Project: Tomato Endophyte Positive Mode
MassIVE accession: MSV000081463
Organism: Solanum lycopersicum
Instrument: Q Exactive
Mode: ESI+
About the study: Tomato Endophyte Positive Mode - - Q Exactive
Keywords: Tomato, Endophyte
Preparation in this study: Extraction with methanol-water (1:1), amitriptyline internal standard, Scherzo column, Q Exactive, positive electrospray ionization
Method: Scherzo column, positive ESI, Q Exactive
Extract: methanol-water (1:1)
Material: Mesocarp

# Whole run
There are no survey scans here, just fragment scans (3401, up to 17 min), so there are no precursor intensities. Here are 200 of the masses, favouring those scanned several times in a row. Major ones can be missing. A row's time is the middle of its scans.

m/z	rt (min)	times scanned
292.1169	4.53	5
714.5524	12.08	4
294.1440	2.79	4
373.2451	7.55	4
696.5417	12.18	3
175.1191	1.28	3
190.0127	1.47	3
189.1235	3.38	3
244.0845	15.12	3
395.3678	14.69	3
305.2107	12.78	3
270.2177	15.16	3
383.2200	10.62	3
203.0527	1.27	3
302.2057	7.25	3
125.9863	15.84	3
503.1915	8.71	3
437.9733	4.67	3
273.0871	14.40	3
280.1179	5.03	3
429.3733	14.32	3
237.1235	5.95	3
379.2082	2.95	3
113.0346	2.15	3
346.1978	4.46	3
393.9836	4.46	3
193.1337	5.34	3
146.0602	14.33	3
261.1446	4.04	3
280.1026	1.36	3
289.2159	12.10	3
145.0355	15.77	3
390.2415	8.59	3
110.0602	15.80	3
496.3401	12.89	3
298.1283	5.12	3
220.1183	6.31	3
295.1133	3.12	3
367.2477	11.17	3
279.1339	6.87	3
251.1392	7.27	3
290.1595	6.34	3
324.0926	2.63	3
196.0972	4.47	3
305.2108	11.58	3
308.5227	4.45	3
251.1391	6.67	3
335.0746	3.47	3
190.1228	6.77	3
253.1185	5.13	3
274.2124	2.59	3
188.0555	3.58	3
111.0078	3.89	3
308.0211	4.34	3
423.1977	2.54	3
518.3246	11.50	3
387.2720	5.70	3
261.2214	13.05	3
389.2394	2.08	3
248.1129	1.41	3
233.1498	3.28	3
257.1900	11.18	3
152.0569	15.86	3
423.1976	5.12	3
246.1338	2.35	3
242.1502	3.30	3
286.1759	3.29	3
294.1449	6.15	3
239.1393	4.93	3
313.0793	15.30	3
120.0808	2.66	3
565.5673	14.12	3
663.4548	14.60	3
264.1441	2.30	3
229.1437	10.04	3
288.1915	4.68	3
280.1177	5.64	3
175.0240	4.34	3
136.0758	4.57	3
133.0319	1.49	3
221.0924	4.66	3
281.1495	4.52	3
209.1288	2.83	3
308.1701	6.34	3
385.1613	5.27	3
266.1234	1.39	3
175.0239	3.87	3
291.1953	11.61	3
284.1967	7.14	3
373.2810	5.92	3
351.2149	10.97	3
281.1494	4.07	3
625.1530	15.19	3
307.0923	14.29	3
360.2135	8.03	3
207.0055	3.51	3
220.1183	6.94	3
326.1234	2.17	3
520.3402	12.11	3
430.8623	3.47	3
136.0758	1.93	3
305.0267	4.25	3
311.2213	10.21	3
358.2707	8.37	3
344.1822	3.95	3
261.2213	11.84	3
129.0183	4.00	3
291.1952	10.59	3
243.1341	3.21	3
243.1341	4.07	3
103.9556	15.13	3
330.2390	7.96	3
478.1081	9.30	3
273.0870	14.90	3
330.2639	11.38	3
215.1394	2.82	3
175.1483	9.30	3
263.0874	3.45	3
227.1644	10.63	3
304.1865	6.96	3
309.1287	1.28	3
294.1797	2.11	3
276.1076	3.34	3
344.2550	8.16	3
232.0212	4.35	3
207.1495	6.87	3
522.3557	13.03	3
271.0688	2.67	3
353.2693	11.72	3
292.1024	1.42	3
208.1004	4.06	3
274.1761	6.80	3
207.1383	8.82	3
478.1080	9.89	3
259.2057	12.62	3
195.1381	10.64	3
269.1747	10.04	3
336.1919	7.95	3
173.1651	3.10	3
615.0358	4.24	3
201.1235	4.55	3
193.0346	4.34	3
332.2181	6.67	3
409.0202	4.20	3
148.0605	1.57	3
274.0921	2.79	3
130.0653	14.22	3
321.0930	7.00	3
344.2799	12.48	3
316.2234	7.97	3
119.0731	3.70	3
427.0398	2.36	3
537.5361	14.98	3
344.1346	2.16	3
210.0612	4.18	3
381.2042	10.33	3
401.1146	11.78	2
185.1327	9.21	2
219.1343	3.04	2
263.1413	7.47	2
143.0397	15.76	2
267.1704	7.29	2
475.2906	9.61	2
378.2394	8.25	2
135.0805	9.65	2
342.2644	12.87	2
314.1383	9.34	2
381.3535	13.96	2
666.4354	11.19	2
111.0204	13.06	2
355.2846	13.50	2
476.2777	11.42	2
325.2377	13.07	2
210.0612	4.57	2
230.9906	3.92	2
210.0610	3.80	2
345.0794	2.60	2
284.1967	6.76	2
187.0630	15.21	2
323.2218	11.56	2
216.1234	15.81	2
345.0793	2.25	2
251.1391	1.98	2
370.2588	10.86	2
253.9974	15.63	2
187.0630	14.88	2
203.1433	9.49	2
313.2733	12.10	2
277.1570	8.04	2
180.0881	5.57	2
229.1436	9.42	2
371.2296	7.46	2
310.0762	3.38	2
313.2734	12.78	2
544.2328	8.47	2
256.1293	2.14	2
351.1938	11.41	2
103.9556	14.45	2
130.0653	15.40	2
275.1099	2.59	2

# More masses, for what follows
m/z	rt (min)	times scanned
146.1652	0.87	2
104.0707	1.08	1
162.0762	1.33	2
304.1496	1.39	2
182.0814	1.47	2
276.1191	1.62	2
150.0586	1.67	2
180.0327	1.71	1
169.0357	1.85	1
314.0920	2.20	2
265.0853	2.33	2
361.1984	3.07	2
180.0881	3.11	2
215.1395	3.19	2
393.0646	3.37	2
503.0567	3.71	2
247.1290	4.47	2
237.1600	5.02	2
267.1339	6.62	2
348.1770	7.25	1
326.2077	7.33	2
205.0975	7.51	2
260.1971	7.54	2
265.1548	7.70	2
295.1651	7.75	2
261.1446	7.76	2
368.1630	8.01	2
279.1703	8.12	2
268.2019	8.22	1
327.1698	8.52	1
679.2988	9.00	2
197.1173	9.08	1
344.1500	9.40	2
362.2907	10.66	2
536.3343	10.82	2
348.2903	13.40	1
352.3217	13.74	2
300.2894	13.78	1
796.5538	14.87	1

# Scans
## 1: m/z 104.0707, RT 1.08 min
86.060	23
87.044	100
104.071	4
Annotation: [M+H]+ of C4H9NO2, probably gamma-Aminobutyric acid, NCCCC(=O)O.
Fragment ions: 104.071 = C4H10NO2+ precursor; 87.044 = C4H7O2+; 86.060 = C4H8NO+
Structure candidates for C4H9NO2 [M+H]+, most likely first: gamma-Aminobutyric acid, NCCCC(=O)O: 0.73; something else: 0.27

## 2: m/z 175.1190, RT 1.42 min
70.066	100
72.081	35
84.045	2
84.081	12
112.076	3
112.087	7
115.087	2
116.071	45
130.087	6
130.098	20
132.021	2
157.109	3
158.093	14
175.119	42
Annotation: Tentative: Arginine (C6H14N4O2, [M+H]+), N=C(N)NCCCC(N)C(=O)O, or a close isomer.
Fragment ions: 175.119 = C6H15N4O2+ precursor; 158.093 = C6H12N3O2+; 157.109 = C6H13N4O+; 130.098 = C5H12N3O+; 116.071 = C5H10NO2+; 115.087 = C5H11N2O+; 112.087 = C5H10N3+; 72.081 = C4H10N+; 70.066 = C4H8N+

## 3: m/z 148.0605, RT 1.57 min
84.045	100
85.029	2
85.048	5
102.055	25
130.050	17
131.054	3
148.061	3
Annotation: Putatively glutamic acid (C5H9NO4, [M+H]+): C(CC(N)C(=O)O)C(=O)O.
Fragment ions: 148.061 = C5H10NO4+ precursor; 130.050 = C5H8NO3+; 102.055 = C4H8NO2+; 85.029 = C4H5O2+; 84.045 = C4H6NO+

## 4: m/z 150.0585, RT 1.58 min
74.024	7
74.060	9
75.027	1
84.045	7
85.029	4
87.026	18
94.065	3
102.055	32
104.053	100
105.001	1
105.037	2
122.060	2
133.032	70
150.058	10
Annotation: [M+H]+ of Methionine (C5H11NO2S); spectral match. CSCCC(N)C(=O)O.
Fragment ions: 150.058 = C5H12NO2S+ precursor; 133.032 = C5H9O2S+; 105.037 = C4H9OS+; 104.053 = C4H10NS+; 102.055 = C4H8NO2+; 87.026 = C4H7S+; 85.029 = C4H5O2+; 84.045 = C4H6NO+; 74.060 = C3H8NO+; 74.024 = C2H4NO2+

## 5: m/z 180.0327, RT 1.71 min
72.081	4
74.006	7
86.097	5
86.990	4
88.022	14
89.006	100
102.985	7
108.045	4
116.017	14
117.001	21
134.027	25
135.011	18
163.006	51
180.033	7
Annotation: Putatively S-carboxymethyl-l-cysteine (C5H9NO4S, [M+H]+): NC(CSCC(=O)O)C(=O)O. Belongs to Carboxylic acids and derivatives.
Fragment ions: 180.033 = C5H10NO4S+ precursor; 163.006 = C5H7O4S+; 135.011 = C4H7O3S+; 134.027 = C4H8NO2S+; 117.001 = C4H5O2S+; 116.017 = C4H6NOS+; 102.985 = C3H3O2S+; 89.006 = C3H5OS+; 88.022 = C3H6NS+; 86.990 = C3H3OS+; 74.006 = C2H4NS+

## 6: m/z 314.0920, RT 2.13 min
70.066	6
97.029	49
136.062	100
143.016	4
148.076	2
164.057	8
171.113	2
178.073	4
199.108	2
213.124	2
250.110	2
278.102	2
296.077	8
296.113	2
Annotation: Level 3: C11H15N5O4S | [M+H]+ | 5'-Deoxy-5'-(methylsulfinyl)adenosine or isomer | CS(=O)CC1OC(n2cnc3c(N)ncnc32)C(O)C1O. Belongs to 5'-deoxyribonucleosides.
Fragment ions: 178.073 = C7H8N5O+; 164.057 = C6H6N5O+; 143.016 = C6H7O2S+; 136.062 = C5H6N5+; 97.029 = C5H5O2+; 70.066 = C4H8N+

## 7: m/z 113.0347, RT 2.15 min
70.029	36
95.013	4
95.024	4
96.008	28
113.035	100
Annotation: [M+H]+ of C4H4N2O2, probably Uracil, O=c1cc[nH]c(=O)[nH]1. Likely class: Diazines.
Fragment ions: 113.035 = C4H5N2O2+ precursor; 96.008 = C4H2NO2+; 95.024 = C4H3N2O+; 70.029 = C3H4NO+
Structure candidates for C4H4N2O2 [M+H]+, most likely first: Uracil, O=c1cc[nH]c(=O)[nH]1: 0.80; something else: 0.20

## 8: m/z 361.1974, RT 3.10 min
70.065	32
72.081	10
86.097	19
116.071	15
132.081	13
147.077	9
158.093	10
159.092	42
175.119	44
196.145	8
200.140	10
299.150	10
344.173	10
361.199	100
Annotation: Tentatively tryptophylarginine, NC(N)=NCCCC(NC(=O)C(N)Cc1c[nH]c2ccccc12)C(=O)O or a related isomer (C17H24N6O3, [M+H]+). Likely class: Carboxylic acids and derivatives.
Fragment ions: 361.199 = C17H25N6O3+ precursor; 344.173 = C17H22N5O3+; 299.150 = C16H19N4O2+; 200.140 = C9H18N3O2+; 196.145 = C10H18N3O+; 175.119 = C6H15N4O2+; 159.092 = C10H11N2+; 158.093 = C6H12N3O2+; 147.077 = C5H11N2O3+; 132.081 = C9H10N+; 116.071 = C5H10NO2+; 86.097 = C5H12N+; 72.081 = C4H10N+; 70.065 = C4H8N+

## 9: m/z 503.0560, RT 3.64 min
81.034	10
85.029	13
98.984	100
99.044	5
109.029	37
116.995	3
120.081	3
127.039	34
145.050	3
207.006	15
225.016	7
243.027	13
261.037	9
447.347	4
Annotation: Tentatively O=P(O)(O)OCC1OC(OC2C(COP(=O)(O)O)OC(O)C(O)C2O)C(O)C(O)C1O or a related isomer (C12H24O17P2, [M+H]+).
Fragment ions: 261.037 = C6H14O9P+; 243.027 = C6H12O8P+; 225.016 = C6H10O7P+; 207.006 = C6H8O6P+; 127.039 = C6H7O3+; 109.029 = C6H5O2+; 99.044 = C5H7O2+; 98.984 = H4O4P+; 85.029 = C4H5O2+; 81.034 = C5H5O+
Structure candidates for C12H24O17P2 [M+H]+, most likely first: O=P(O)(O)OCC1OC(OC2C(COP(=O)(O)O)OC(O)C(O)C2O)C(O)C(O)C1O: 0.18; O=P(O)(O)OCC1OC(OC2OC(COP(=O)(O)O)C(O)C(O)C2O)C(O)C(O)C1O: 0.10; O=P(O)(O)OCC1OC(OP(=O)(O)OCC2OC(O)C(O)C(O)C2O)C(O)C(O)C1O: 0.09; O=C(COP(=O)(O)OCC(=O)C(O)C(O)C(O)COP(=O)(O)O)C(O)C(O)C(O)CO: 0.09; O=P(O)(O)OC1C(O)C(O)C(O)C(O)C1OC1C(O)C(O)C(O)C(O)C1OP(=O)(O)O: 0.05; something else: 0.49

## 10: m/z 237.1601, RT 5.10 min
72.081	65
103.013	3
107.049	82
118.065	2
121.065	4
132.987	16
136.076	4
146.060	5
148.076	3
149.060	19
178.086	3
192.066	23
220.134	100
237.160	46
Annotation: [M+H]+ of C13H20N2O2, probably N-(4-aminobutyl)-3-(4-hydroxyphenyl)propanimidic acid, NCCCCNC(=O)CCc1ccc(O)cc1.
Fragment ions: 237.160 = C13H21N2O2+ precursor; 220.134 = C13H18NO2+; 149.060 = C9H9O2+ (piece *C(=O)CCc1ccc(O)cc1); 107.049 = C7H7O+ hydroxybenzyl; 72.081 = C4H10N+ (piece *CCCCN)
Structure candidates for C13H20N2O2 [M+H]+, most likely first: N-(4-aminobutyl)-3-(4-hydroxyphenyl)propanimidic acid, NCCCCNC(=O)CCc1ccc(O)cc1: 0.75; something else: 0.25

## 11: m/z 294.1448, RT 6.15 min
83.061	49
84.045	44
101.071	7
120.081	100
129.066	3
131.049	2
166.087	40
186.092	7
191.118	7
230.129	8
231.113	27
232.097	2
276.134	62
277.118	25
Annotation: Tentatively Gln-Phe, NC(=O)CCC(N)C(=O)NC(Cc1ccccc1)C(=O)O or a related isomer (C14H19N3O4, [M+H]+). Likely class: Carboxylic acids and derivatives.
Fragment ions: 277.118 = C14H17N2O4+; 276.134 = C14H18N3O3+; 231.113 = C13H15N2O2+; 230.129 = C13H16N3O+; 191.118 = C11H15N2O+; 186.092 = C12H12NO+; 166.087 = C9H12NO2+; 120.081 = C8H10N+; 101.071 = C4H9N2O+; 84.045 = C4H6NO+; 83.061 = C4H7N2+

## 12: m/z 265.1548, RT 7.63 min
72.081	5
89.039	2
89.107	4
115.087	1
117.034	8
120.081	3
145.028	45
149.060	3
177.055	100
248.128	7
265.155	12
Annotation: Feruloylputrescine, C14H20N2O3, [M+H]+, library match (level 2). SMILES COc1cc(C=CC(=O)NCCCCN)ccc1O. Compound class: Phenylpropanoids and polyketides / Cinnamic acids and derivatives.
Fragment ions: 265.155 = C14H21N2O3+ precursor; 248.128 = C14H18NO3+; 177.055 = C10H9O3+ feruloyl acylium; 149.060 = C9H9O2+ (piece *C=Cc1ccc(O)c(OC)c1); 145.028 = C9H5O2+; 117.034 = C8H5O+; 115.087 = C5H11N2O+ (piece *C(=O)NCCCCN); 89.107 = C4H13N2+ (piece *NCCCCN); 89.039 = C7H5+; 72.081 = C4H10N+ (piece *CCCCN)

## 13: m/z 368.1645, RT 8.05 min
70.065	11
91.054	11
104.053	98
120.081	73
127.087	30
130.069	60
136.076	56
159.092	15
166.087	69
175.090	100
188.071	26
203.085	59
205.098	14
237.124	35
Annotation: [M+H]+ of C17H25N3O4S; probably Met-Ala-Phe, CSCCC(N)C(=O)NC(C)C(=O)NC(Cc1ccccc1)C(=O)O or a near isomer. Likely class: Polypeptides.
Fragment ions: 237.124 = C12H17N2O3+; 205.098 = C11H13N2O2+; 188.071 = C11H10NO2+; 175.090 = C7H15N2OS+; 166.087 = C9H12NO2+; 159.092 = C10H11N2+; 136.076 = C8H10NO+; 130.069 = C6H12NS+; 127.087 = C6H11N2O+; 120.081 = C8H10N+; 104.053 = C4H10NS+; 91.054 = C7H7+; 70.065 = C4H8N+

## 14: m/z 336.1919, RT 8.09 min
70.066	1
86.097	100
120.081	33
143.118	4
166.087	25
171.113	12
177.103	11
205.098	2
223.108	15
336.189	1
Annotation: Tentatively Ile-Gly-Phe, CCC(C)C(N)C(=O)NCC(=O)NC(Cc1ccccc1)C(=O)O or a related isomer (C17H25N3O4, [M+H]+). Likely class: Polypeptides.
Fragment ions: 336.189 = C17H26N3O4+ precursor; 223.108 = C11H15N2O3+; 177.103 = C10H13N2O+; 171.113 = C8H15N2O2+; 166.087 = C9H12NO2+; 143.118 = C7H15N2O+; 120.081 = C8H10N+; 86.097 = C5H12N+

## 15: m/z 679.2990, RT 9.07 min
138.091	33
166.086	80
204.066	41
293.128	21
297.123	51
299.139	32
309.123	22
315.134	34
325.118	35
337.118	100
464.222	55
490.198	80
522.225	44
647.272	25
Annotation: [M+H]+ of C35H42N4O10; best candidate, uncertain: Hv-NCC-1, COC(=O)C1C(=O)c2c([nH]c(Cc3[nH]c(C=O)c(C)c3CCO)c2C)C1c1[nH]c(CC2NC(=O)C(C(O)CO)=C2C)c(C)c1CCC(=O)O. Likely class: Tetrapyrroles and derivatives.
Fragment ions: 647.272 = C34H39N4O9+; 522.225 = C28H32N3O7+; 490.198 = C27H28N3O6+; 464.222 = C31H30NO3+; 337.118 = C19H17N2O4+; 325.118 = C18H17N2O4+; 315.134 = C17H19N2O4+; 309.123 = C18H17N2O3+; 299.139 = C17H19N2O3+; 297.123 = C17H17N2O3+; 293.128 = C18H17N2O2+; 204.066 = C11H10NO3+; 166.086 = C9H12NO2+; 138.091 = C8H12NO+
Structure candidates for C35H42N4O10 [M+H]+, most likely first: Hv-NCC-1, COC(=O)C1C(=O)c2c([nH]c(Cc3[nH]c(C=O)c(C)c3CCO)c2C)C1c1[nH]c(CC2NC(=O)C(C(O)CO)=C2C)c(C)c1CCC(=O)O: 0.58; something else: 0.42

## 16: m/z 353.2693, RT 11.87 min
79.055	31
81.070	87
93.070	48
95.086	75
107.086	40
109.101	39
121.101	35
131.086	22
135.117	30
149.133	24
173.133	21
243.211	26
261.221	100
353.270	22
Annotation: A weak lead: MG 18:3, C21H36O4, [M+H]+.
Fragment ions: 353.270 = C21H37O4+ precursor; 261.221 = C18H29O+; 243.211 = C18H27+; 173.133 = C13H17+; 149.133 = C11H17+; 135.117 = C10H15+; 131.086 = C10H11+; 121.101 = C9H13+; 109.101 = C8H13+; 107.086 = C8H11+; 95.086 = C7H11+; 93.070 = C7H9+; 81.070 = C6H9+; 79.055 = C6H7+

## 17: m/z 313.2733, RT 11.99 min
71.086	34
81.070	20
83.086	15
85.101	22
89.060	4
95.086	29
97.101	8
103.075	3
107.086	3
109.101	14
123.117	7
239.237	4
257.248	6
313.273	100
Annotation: Probably MG 16:0, C19H38O4, as [M+H-H2O]+.
Fragment ions: 313.273 = C19H37O3+ precursor; 257.248 = C16H33O2+; 239.237 = C16H31O+; 123.117 = C9H15+; 109.101 = C8H13+; 107.086 = C8H11+; 103.075 = C5H11O2+; 97.101 = C7H13+; 95.086 = C7H11+; 85.101 = C6H13+; 83.086 = C6H11+; 81.070 = C6H9+; 71.086 = C5H11+

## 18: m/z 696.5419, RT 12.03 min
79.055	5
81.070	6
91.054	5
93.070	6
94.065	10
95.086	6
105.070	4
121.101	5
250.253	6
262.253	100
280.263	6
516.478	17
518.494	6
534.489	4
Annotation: A weak lead: HexCer 34:3;O2, C40H73NO8, [M+H]+.
Fragment ions: 534.489 = C34H64NO3+; 518.494 = C34H64NO2+; 516.478 = C34H62NO2+; 280.263 = C18H34NO+; 262.253 = C18H32N+; 250.253 = C17H32N+; 121.101 = C9H13+; 105.070 = C8H9+; 95.086 = C7H11+; 94.065 = C6H8N+; 93.070 = C7H9+; 91.054 = C7H7+; 81.070 = C6H9+; 79.055 = C6H7+

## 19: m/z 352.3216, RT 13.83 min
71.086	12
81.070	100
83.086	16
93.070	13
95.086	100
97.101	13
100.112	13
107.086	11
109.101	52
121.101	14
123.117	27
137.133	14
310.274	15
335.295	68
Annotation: A weak lead: FA 22:3, C22H38O2, [M+NH4]+.
Fragment ions: 335.295 = C22H39O2+; 310.274 = C19H36NO2+; 137.133 = C10H17+; 123.117 = C9H15+; 121.101 = C9H13+; 109.101 = C8H13+; 107.086 = C8H11+; 97.101 = C7H13+; 95.086 = C7H11+; 93.070 = C7H9+; 83.086 = C6H11+; 81.070 = C6H9+; 71.086 = C5H11+

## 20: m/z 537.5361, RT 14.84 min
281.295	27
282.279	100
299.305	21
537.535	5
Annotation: [M+H]+ of C34H68N2O2; probably N-[2-(hexadecanoylamino)ethyl]hexadecanamide, CCCCCCCCCCCCCCCC(=O)NCCNC(=O)CCCCCCCCCCCCCCC or a near isomer. Likely class: Fatty Acyls.
Fragment ions: 537.535 = C34H69N2O2+ precursor; 299.305 = C18H39N2O+; 282.279 = C18H36NO+; 281.295 = C18H37N2+

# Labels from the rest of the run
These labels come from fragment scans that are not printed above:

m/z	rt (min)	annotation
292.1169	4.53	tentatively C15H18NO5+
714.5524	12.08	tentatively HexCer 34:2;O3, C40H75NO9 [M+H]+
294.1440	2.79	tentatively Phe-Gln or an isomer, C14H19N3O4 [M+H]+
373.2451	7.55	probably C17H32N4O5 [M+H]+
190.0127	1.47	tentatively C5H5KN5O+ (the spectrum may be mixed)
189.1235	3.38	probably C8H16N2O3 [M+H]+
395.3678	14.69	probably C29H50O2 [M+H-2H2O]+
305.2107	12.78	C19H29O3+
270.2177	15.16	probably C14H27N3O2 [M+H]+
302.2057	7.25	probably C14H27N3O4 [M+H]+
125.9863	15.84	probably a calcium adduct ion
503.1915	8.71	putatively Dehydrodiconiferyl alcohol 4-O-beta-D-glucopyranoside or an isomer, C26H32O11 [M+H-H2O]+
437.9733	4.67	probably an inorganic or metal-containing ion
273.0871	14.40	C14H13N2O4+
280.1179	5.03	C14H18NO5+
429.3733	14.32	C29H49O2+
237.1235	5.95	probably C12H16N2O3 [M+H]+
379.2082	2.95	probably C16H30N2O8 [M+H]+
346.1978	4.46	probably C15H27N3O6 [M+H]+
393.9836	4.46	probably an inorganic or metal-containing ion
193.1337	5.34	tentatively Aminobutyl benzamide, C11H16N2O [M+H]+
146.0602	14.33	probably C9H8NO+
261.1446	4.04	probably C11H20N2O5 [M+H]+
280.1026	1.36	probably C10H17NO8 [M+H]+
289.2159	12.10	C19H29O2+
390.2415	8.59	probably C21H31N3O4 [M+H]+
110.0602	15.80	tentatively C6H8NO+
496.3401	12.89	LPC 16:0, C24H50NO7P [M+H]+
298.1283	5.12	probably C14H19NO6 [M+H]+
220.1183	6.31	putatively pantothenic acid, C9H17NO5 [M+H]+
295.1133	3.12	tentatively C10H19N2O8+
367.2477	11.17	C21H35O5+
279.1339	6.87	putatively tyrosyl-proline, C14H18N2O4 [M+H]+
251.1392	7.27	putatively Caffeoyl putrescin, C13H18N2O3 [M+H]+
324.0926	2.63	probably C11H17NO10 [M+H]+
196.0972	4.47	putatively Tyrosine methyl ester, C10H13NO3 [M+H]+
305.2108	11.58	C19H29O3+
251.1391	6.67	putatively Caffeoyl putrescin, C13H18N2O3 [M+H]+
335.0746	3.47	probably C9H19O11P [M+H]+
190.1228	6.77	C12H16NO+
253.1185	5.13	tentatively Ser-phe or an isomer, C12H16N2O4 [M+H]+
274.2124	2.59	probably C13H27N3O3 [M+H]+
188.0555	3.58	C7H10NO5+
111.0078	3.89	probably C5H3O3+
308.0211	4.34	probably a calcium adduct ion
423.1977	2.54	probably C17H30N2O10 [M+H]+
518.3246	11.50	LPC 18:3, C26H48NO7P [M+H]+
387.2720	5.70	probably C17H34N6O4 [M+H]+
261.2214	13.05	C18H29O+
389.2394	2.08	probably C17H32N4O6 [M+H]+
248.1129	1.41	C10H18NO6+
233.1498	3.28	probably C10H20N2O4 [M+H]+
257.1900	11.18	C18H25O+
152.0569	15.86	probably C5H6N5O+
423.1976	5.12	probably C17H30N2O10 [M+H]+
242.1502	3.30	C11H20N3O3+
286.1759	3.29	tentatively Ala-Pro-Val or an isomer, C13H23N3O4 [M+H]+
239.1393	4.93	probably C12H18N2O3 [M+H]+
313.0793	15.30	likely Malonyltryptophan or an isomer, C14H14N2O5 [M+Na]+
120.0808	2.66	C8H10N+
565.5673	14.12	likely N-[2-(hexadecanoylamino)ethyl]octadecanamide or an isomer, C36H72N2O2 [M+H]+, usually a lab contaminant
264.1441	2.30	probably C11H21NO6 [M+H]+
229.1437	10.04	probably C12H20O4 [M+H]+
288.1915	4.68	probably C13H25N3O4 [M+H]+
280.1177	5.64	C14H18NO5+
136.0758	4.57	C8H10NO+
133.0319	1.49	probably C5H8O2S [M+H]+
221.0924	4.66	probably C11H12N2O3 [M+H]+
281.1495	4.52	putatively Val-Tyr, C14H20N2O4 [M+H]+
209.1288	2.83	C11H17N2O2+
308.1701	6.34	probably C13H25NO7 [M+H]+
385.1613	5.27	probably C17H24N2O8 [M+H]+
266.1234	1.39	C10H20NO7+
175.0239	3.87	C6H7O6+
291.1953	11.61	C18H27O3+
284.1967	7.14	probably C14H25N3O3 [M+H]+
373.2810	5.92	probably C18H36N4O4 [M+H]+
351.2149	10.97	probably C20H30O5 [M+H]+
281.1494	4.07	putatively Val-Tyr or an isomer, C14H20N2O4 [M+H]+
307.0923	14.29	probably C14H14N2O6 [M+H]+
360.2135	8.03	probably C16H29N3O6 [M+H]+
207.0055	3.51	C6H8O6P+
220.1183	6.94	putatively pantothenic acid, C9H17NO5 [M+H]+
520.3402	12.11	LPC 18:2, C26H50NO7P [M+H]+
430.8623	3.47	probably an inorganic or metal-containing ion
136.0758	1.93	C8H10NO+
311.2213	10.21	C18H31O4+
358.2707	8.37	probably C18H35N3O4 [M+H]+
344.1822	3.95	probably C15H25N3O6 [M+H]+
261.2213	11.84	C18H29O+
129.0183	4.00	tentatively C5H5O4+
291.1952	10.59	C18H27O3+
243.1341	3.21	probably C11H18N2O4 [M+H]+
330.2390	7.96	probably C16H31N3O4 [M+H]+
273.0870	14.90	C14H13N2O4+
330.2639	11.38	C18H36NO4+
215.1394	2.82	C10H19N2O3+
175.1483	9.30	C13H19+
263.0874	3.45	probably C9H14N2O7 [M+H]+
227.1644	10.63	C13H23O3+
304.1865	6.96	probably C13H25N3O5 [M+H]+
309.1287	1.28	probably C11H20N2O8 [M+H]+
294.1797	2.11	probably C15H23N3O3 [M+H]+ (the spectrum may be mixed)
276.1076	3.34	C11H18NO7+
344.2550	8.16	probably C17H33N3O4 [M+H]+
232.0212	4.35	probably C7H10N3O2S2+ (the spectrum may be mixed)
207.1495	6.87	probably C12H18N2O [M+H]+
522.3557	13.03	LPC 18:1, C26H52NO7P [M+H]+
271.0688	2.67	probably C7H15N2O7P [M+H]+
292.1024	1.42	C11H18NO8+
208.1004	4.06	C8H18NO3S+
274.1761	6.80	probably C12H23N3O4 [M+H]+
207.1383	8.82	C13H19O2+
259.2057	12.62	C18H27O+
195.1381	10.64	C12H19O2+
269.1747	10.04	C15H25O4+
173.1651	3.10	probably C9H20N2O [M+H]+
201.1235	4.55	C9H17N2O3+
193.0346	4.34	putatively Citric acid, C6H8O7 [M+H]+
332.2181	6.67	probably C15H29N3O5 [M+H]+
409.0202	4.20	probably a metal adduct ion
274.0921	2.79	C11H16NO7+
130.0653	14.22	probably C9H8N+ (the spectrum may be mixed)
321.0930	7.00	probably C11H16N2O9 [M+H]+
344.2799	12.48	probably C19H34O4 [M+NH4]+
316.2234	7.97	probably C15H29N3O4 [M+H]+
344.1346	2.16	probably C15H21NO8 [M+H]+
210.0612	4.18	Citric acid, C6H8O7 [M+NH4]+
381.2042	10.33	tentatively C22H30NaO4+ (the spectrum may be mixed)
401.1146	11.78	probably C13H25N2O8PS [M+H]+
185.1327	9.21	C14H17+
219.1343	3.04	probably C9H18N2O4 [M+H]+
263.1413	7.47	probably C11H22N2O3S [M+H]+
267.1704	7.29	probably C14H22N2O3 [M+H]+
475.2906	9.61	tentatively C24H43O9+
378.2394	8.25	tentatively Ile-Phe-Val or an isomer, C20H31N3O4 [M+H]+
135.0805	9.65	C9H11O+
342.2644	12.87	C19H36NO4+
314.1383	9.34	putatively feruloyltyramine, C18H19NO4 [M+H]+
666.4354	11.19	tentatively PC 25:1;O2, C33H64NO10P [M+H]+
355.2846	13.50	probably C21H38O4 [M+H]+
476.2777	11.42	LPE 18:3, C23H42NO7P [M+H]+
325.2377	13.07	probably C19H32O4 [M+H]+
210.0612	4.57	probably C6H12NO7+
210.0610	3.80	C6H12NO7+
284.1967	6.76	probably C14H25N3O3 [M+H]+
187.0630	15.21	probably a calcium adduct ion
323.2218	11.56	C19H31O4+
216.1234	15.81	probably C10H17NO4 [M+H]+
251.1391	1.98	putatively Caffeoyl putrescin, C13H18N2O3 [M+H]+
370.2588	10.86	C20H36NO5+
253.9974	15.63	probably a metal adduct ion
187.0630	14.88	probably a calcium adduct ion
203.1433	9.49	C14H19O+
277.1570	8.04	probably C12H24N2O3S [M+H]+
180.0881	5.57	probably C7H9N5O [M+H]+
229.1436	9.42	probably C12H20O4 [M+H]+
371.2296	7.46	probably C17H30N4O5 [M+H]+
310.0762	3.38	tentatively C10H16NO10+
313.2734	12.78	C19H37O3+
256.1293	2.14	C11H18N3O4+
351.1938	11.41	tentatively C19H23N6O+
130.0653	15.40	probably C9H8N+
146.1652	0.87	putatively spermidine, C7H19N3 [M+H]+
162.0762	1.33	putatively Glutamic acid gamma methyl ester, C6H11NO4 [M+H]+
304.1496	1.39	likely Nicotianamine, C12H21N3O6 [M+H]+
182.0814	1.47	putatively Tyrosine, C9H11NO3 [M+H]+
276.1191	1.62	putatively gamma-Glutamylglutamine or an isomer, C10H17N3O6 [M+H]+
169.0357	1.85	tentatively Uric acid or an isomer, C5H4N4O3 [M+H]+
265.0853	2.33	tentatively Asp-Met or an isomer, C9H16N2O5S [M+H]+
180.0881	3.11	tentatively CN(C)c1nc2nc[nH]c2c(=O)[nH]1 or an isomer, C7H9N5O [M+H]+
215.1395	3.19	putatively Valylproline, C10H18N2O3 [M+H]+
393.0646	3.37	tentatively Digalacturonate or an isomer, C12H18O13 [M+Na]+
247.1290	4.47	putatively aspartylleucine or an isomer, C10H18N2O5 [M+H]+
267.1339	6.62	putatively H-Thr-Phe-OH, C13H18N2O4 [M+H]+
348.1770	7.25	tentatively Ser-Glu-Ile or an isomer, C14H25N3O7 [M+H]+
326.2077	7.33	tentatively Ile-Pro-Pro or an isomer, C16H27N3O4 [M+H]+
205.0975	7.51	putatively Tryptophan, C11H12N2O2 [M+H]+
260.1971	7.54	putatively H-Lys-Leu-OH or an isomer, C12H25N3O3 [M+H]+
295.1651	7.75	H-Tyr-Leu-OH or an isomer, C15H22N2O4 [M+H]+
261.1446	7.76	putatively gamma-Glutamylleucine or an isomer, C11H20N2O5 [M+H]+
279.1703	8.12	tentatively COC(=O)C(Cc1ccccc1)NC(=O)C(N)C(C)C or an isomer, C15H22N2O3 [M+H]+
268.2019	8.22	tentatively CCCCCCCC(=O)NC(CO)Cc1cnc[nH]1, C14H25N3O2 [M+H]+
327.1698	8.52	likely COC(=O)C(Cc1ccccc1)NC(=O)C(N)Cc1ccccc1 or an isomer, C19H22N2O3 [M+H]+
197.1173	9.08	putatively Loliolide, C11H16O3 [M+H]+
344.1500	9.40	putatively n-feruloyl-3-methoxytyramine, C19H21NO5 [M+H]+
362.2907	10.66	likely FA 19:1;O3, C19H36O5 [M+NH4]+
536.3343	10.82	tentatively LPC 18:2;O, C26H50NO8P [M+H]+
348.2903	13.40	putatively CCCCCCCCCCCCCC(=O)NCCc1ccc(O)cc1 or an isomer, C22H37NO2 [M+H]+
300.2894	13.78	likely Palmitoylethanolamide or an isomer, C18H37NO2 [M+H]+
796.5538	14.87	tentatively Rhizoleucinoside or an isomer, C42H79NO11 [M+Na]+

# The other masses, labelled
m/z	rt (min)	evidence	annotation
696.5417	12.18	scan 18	tentatively HexCer 34:3;O2, C40H73NO8 [M+H]+
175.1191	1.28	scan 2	tentatively Arginine or an isomer, C6H14N4O2 [M+H]+
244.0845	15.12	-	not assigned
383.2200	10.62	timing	probably [M+K]+ of the molecule that gives 362.2907 (likely FA 19:1;O3)
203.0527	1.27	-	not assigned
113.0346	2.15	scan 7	likely Uracil, C4H4N2O2 [M+H]+
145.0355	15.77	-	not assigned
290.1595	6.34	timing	probably [M+H-H2O]+ of the molecule that gives 308.1701 (C13H25NO7)
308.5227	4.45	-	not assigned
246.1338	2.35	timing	probably [M+H-H2O]+ of the molecule that gives 264.1441 (C11H21NO6)
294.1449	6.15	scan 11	tentatively Gln-Phe or an isomer, C14H19N3O4 [M+H]+
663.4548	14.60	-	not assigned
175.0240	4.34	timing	probably [M+H-H2O]+ of the molecule that gives 193.0346 (putatively Citric acid)
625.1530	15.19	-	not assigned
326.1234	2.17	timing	probably [M+H-H2O]+ of the molecule that gives 344.1346 (C15H21NO8)
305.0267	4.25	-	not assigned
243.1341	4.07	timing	probably [M+H-H2O]+ of the molecule that gives 261.1446 (C11H20N2O5)
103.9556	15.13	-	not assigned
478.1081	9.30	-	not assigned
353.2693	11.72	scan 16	tentatively MG 18:3, C21H36O4 [M+H]+
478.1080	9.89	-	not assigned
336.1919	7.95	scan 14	tentatively Ile-Gly-Phe or an isomer, C17H25N3O4 [M+H]+
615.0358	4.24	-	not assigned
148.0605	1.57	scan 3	putatively glutamic acid, C5H9NO4 [M+H]+
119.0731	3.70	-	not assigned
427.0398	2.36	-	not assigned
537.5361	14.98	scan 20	likely N-[2-(hexadecanoylamino)ethyl]hexadecanamide or an isomer, C34H68N2O2 [M+H]+, usually a lab contaminant
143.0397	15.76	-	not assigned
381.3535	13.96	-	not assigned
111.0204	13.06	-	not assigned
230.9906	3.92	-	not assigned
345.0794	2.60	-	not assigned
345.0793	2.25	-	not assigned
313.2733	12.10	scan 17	likely MG 16:0, C19H38O4 [M+H-H2O]+
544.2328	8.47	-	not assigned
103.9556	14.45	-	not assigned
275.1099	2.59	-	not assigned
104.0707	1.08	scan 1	likely gamma-Aminobutyric acid, C4H9NO2 [M+H]+
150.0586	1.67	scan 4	putatively Methionine, C5H11NO2S [M+H]+
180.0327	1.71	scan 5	putatively S-carboxymethyl-l-cysteine, C5H9NO4S [M+H]+
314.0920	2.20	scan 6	tentatively 5'-Deoxy-5'-(methylsulfinyl)adenosine or an isomer, C11H15N5O4S [M+H]+
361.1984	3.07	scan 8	tentatively tryptophylarginine or an isomer, C17H24N6O3 [M+H]+
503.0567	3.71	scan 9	tentatively O=P(O)(O)OCC1OC(OC2C(COP(=O)(O)O)OC(O)C(O)C2O)C(O)C(O)C1O or an isomer, C12H24O17P2 [M+H]+
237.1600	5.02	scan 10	likely N-(4-aminobutyl)-3-(4-hydroxyphenyl)propanimidic acid, C13H20N2O2 [M+H]+
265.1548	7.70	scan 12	putatively Feruloylputrescine, C14H20N2O3 [M+H]+
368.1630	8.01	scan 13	likely Met-Ala-Phe or an isomer, C17H25N3O4S [M+H]+
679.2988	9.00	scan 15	tentatively Hv-NCC-1, C35H42N4O10 [M+H]+
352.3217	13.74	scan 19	tentatively FA 22:3, C22H38O2 [M+NH4]+

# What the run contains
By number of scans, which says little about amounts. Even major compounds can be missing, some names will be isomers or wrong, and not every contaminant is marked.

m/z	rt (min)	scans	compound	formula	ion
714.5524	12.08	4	tentatively HexCer 34:2;O3	C40H75NO9	[M+H]+
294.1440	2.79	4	tentatively Phe-Gln or an isomer	C14H19N3O4	[M+H]+
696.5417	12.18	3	tentatively HexCer 34:3;O2	C40H73NO8	[M+H]+
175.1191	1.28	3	tentatively Arginine or an isomer	C6H14N4O2	[M+H]+
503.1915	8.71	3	putatively Dehydrodiconiferyl alcohol 4-O-beta-D-glucopyranoside or an isomer	C26H32O11	[M+H-H2O]+
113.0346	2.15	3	likely Uracil	C4H4N2O2	[M+H]+
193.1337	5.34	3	tentatively Aminobutyl benzamide	C11H16N2O	[M+H]+
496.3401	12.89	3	LPC 16:0	C24H50NO7P	[M+H]+
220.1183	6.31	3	putatively pantothenic acid	C9H17NO5	[M+H]+
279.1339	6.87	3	putatively tyrosyl-proline	C14H18N2O4	[M+H]+
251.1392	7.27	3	putatively Caffeoyl putrescin	C13H18N2O3	[M+H]+
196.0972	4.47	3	putatively Tyrosine methyl ester	C10H13NO3	[M+H]+
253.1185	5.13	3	tentatively Ser-phe or an isomer	C12H16N2O4	[M+H]+
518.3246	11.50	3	LPC 18:3	C26H48NO7P	[M+H]+
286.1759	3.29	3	tentatively Ala-Pro-Val or an isomer	C13H23N3O4	[M+H]+
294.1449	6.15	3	tentatively Gln-Phe or an isomer	C14H19N3O4	[M+H]+
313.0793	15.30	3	likely Malonyltryptophan or an isomer	C14H14N2O5	[M+Na]+
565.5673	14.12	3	likely N-[2-(hexadecanoylamino)ethyl]octadecanamide or an isomer, usually a lab contaminant	C36H72N2O2	[M+H]+
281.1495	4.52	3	putatively Val-Tyr	C14H20N2O4	[M+H]+
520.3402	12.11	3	LPC 18:2	C26H50NO7P	[M+H]+
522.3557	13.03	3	LPC 18:1	C26H52NO7P	[M+H]+
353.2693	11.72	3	tentatively MG 18:3	C21H36O4	[M+H]+
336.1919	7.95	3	tentatively Ile-Gly-Phe or an isomer	C17H25N3O4	[M+H]+
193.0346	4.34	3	putatively Citric acid	C6H8O7	[M+H]+
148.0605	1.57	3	putatively glutamic acid	C5H9NO4	[M+H]+
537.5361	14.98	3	likely N-[2-(hexadecanoylamino)ethyl]hexadecanamide or an isomer, usually a lab contaminant	C34H68N2O2	[M+H]+
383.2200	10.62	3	likely FA 19:1;O3	C19H36O5	probably [M+K]+
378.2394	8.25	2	tentatively Ile-Phe-Val or an isomer	C20H31N3O4	[M+H]+
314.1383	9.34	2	putatively feruloyltyramine	C18H19NO4	[M+H]+
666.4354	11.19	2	tentatively PC 25:1;O2	C33H64NO10P	[M+H]+
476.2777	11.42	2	LPE 18:3	C23H42NO7P	[M+H]+
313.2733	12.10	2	likely MG 16:0	C19H38O4	[M+H-H2O]+
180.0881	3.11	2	tentatively CN(C)c1nc2nc[nH]c2c(=O)[nH]1 or an isomer	C7H9N5O	[M+H]+
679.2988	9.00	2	tentatively Hv-NCC-1	C35H42N4O10	[M+H]+
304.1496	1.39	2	likely Nicotianamine	C12H21N3O6	[M+H]+
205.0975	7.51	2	putatively Tryptophan	C11H12N2O2	[M+H]+
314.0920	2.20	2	tentatively 5'-Deoxy-5'-(methylsulfinyl)adenosine or an isomer	C11H15N5O4S	[M+H]+
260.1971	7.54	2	putatively H-Lys-Leu-OH or an isomer	C12H25N3O3	[M+H]+
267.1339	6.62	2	putatively H-Thr-Phe-OH	C13H18N2O4	[M+H]+
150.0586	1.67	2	putatively Methionine	C5H11NO2S	[M+H]+
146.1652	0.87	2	putatively spermidine	C7H19N3	[M+H]+
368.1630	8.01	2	likely Met-Ala-Phe or an isomer	C17H25N3O4S	[M+H]+
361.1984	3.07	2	tentatively tryptophylarginine or an isomer	C17H24N6O3	[M+H]+
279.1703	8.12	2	tentatively COC(=O)C(Cc1ccccc1)NC(=O)C(N)C(C)C or an isomer	C15H22N2O3	[M+H]+
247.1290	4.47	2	putatively aspartylleucine or an isomer	C10H18N2O5	[M+H]+
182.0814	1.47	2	putatively Tyrosine	C9H11NO3	[M+H]+
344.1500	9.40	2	putatively n-feruloyl-3-methoxytyramine	C19H21NO5	[M+H]+
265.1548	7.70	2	putatively Feruloylputrescine	C14H20N2O3	[M+H]+
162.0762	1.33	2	putatively Glutamic acid gamma methyl ester	C6H11NO4	[M+H]+
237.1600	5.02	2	likely N-(4-aminobutyl)-3-(4-hydroxyphenyl)propanimidic acid	C13H20N2O2	[M+H]+
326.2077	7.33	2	tentatively Ile-Pro-Pro or an isomer	C16H27N3O4	[M+H]+
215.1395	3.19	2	putatively Valylproline	C10H18N2O3	[M+H]+
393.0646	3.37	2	tentatively Digalacturonate or an isomer	C12H18O13	[M+Na]+
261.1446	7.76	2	putatively gamma-Glutamylleucine or an isomer	C11H20N2O5	[M+H]+
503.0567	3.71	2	tentatively O=P(O)(O)OCC1OC(OC2C(COP(=O)(O)O)OC(O)C(O)C2O)C(O)C(O)C1O or an isomer	C12H24O17P2	[M+H]+
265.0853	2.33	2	tentatively Asp-Met or an isomer	C9H16N2O5S	[M+H]+
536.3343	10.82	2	tentatively LPC 18:2;O	C26H50NO8P	[M+H]+
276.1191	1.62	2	putatively gamma-Glutamylglutamine or an isomer	C10H17N3O6	[M+H]+
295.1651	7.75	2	H-Tyr-Leu-OH or an isomer	C15H22N2O4	[M+H]+
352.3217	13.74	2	tentatively FA 22:3	C22H38O2	[M+NH4]+
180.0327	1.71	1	putatively S-carboxymethyl-l-cysteine	C5H9NO4S	[M+H]+
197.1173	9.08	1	putatively Loliolide	C11H16O3	[M+H]+
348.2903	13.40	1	putatively CCCCCCCCCCCCCC(=O)NCCc1ccc(O)cc1 or an isomer	C22H37NO2	[M+H]+
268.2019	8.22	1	tentatively CCCCCCCC(=O)NC(CO)Cc1cnc[nH]1	C14H25N3O2	[M+H]+
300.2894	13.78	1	likely Palmitoylethanolamide or an isomer	C18H37NO2	[M+H]+
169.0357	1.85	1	tentatively Uric acid or an isomer	C5H4N4O3	[M+H]+
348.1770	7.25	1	tentatively Ser-Glu-Ile or an isomer	C14H25N3O7	[M+H]+
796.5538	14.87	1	tentatively Rhizoleucinoside or an isomer	C42H79NO11	[M+Na]+
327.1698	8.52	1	likely COC(=O)C(Cc1ccccc1)NC(=O)C(N)Cc1ccccc1 or an isomer	C19H22N2O3	[M+H]+
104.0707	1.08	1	likely gamma-Aminobutyric acid	C4H9NO2	[M+H]+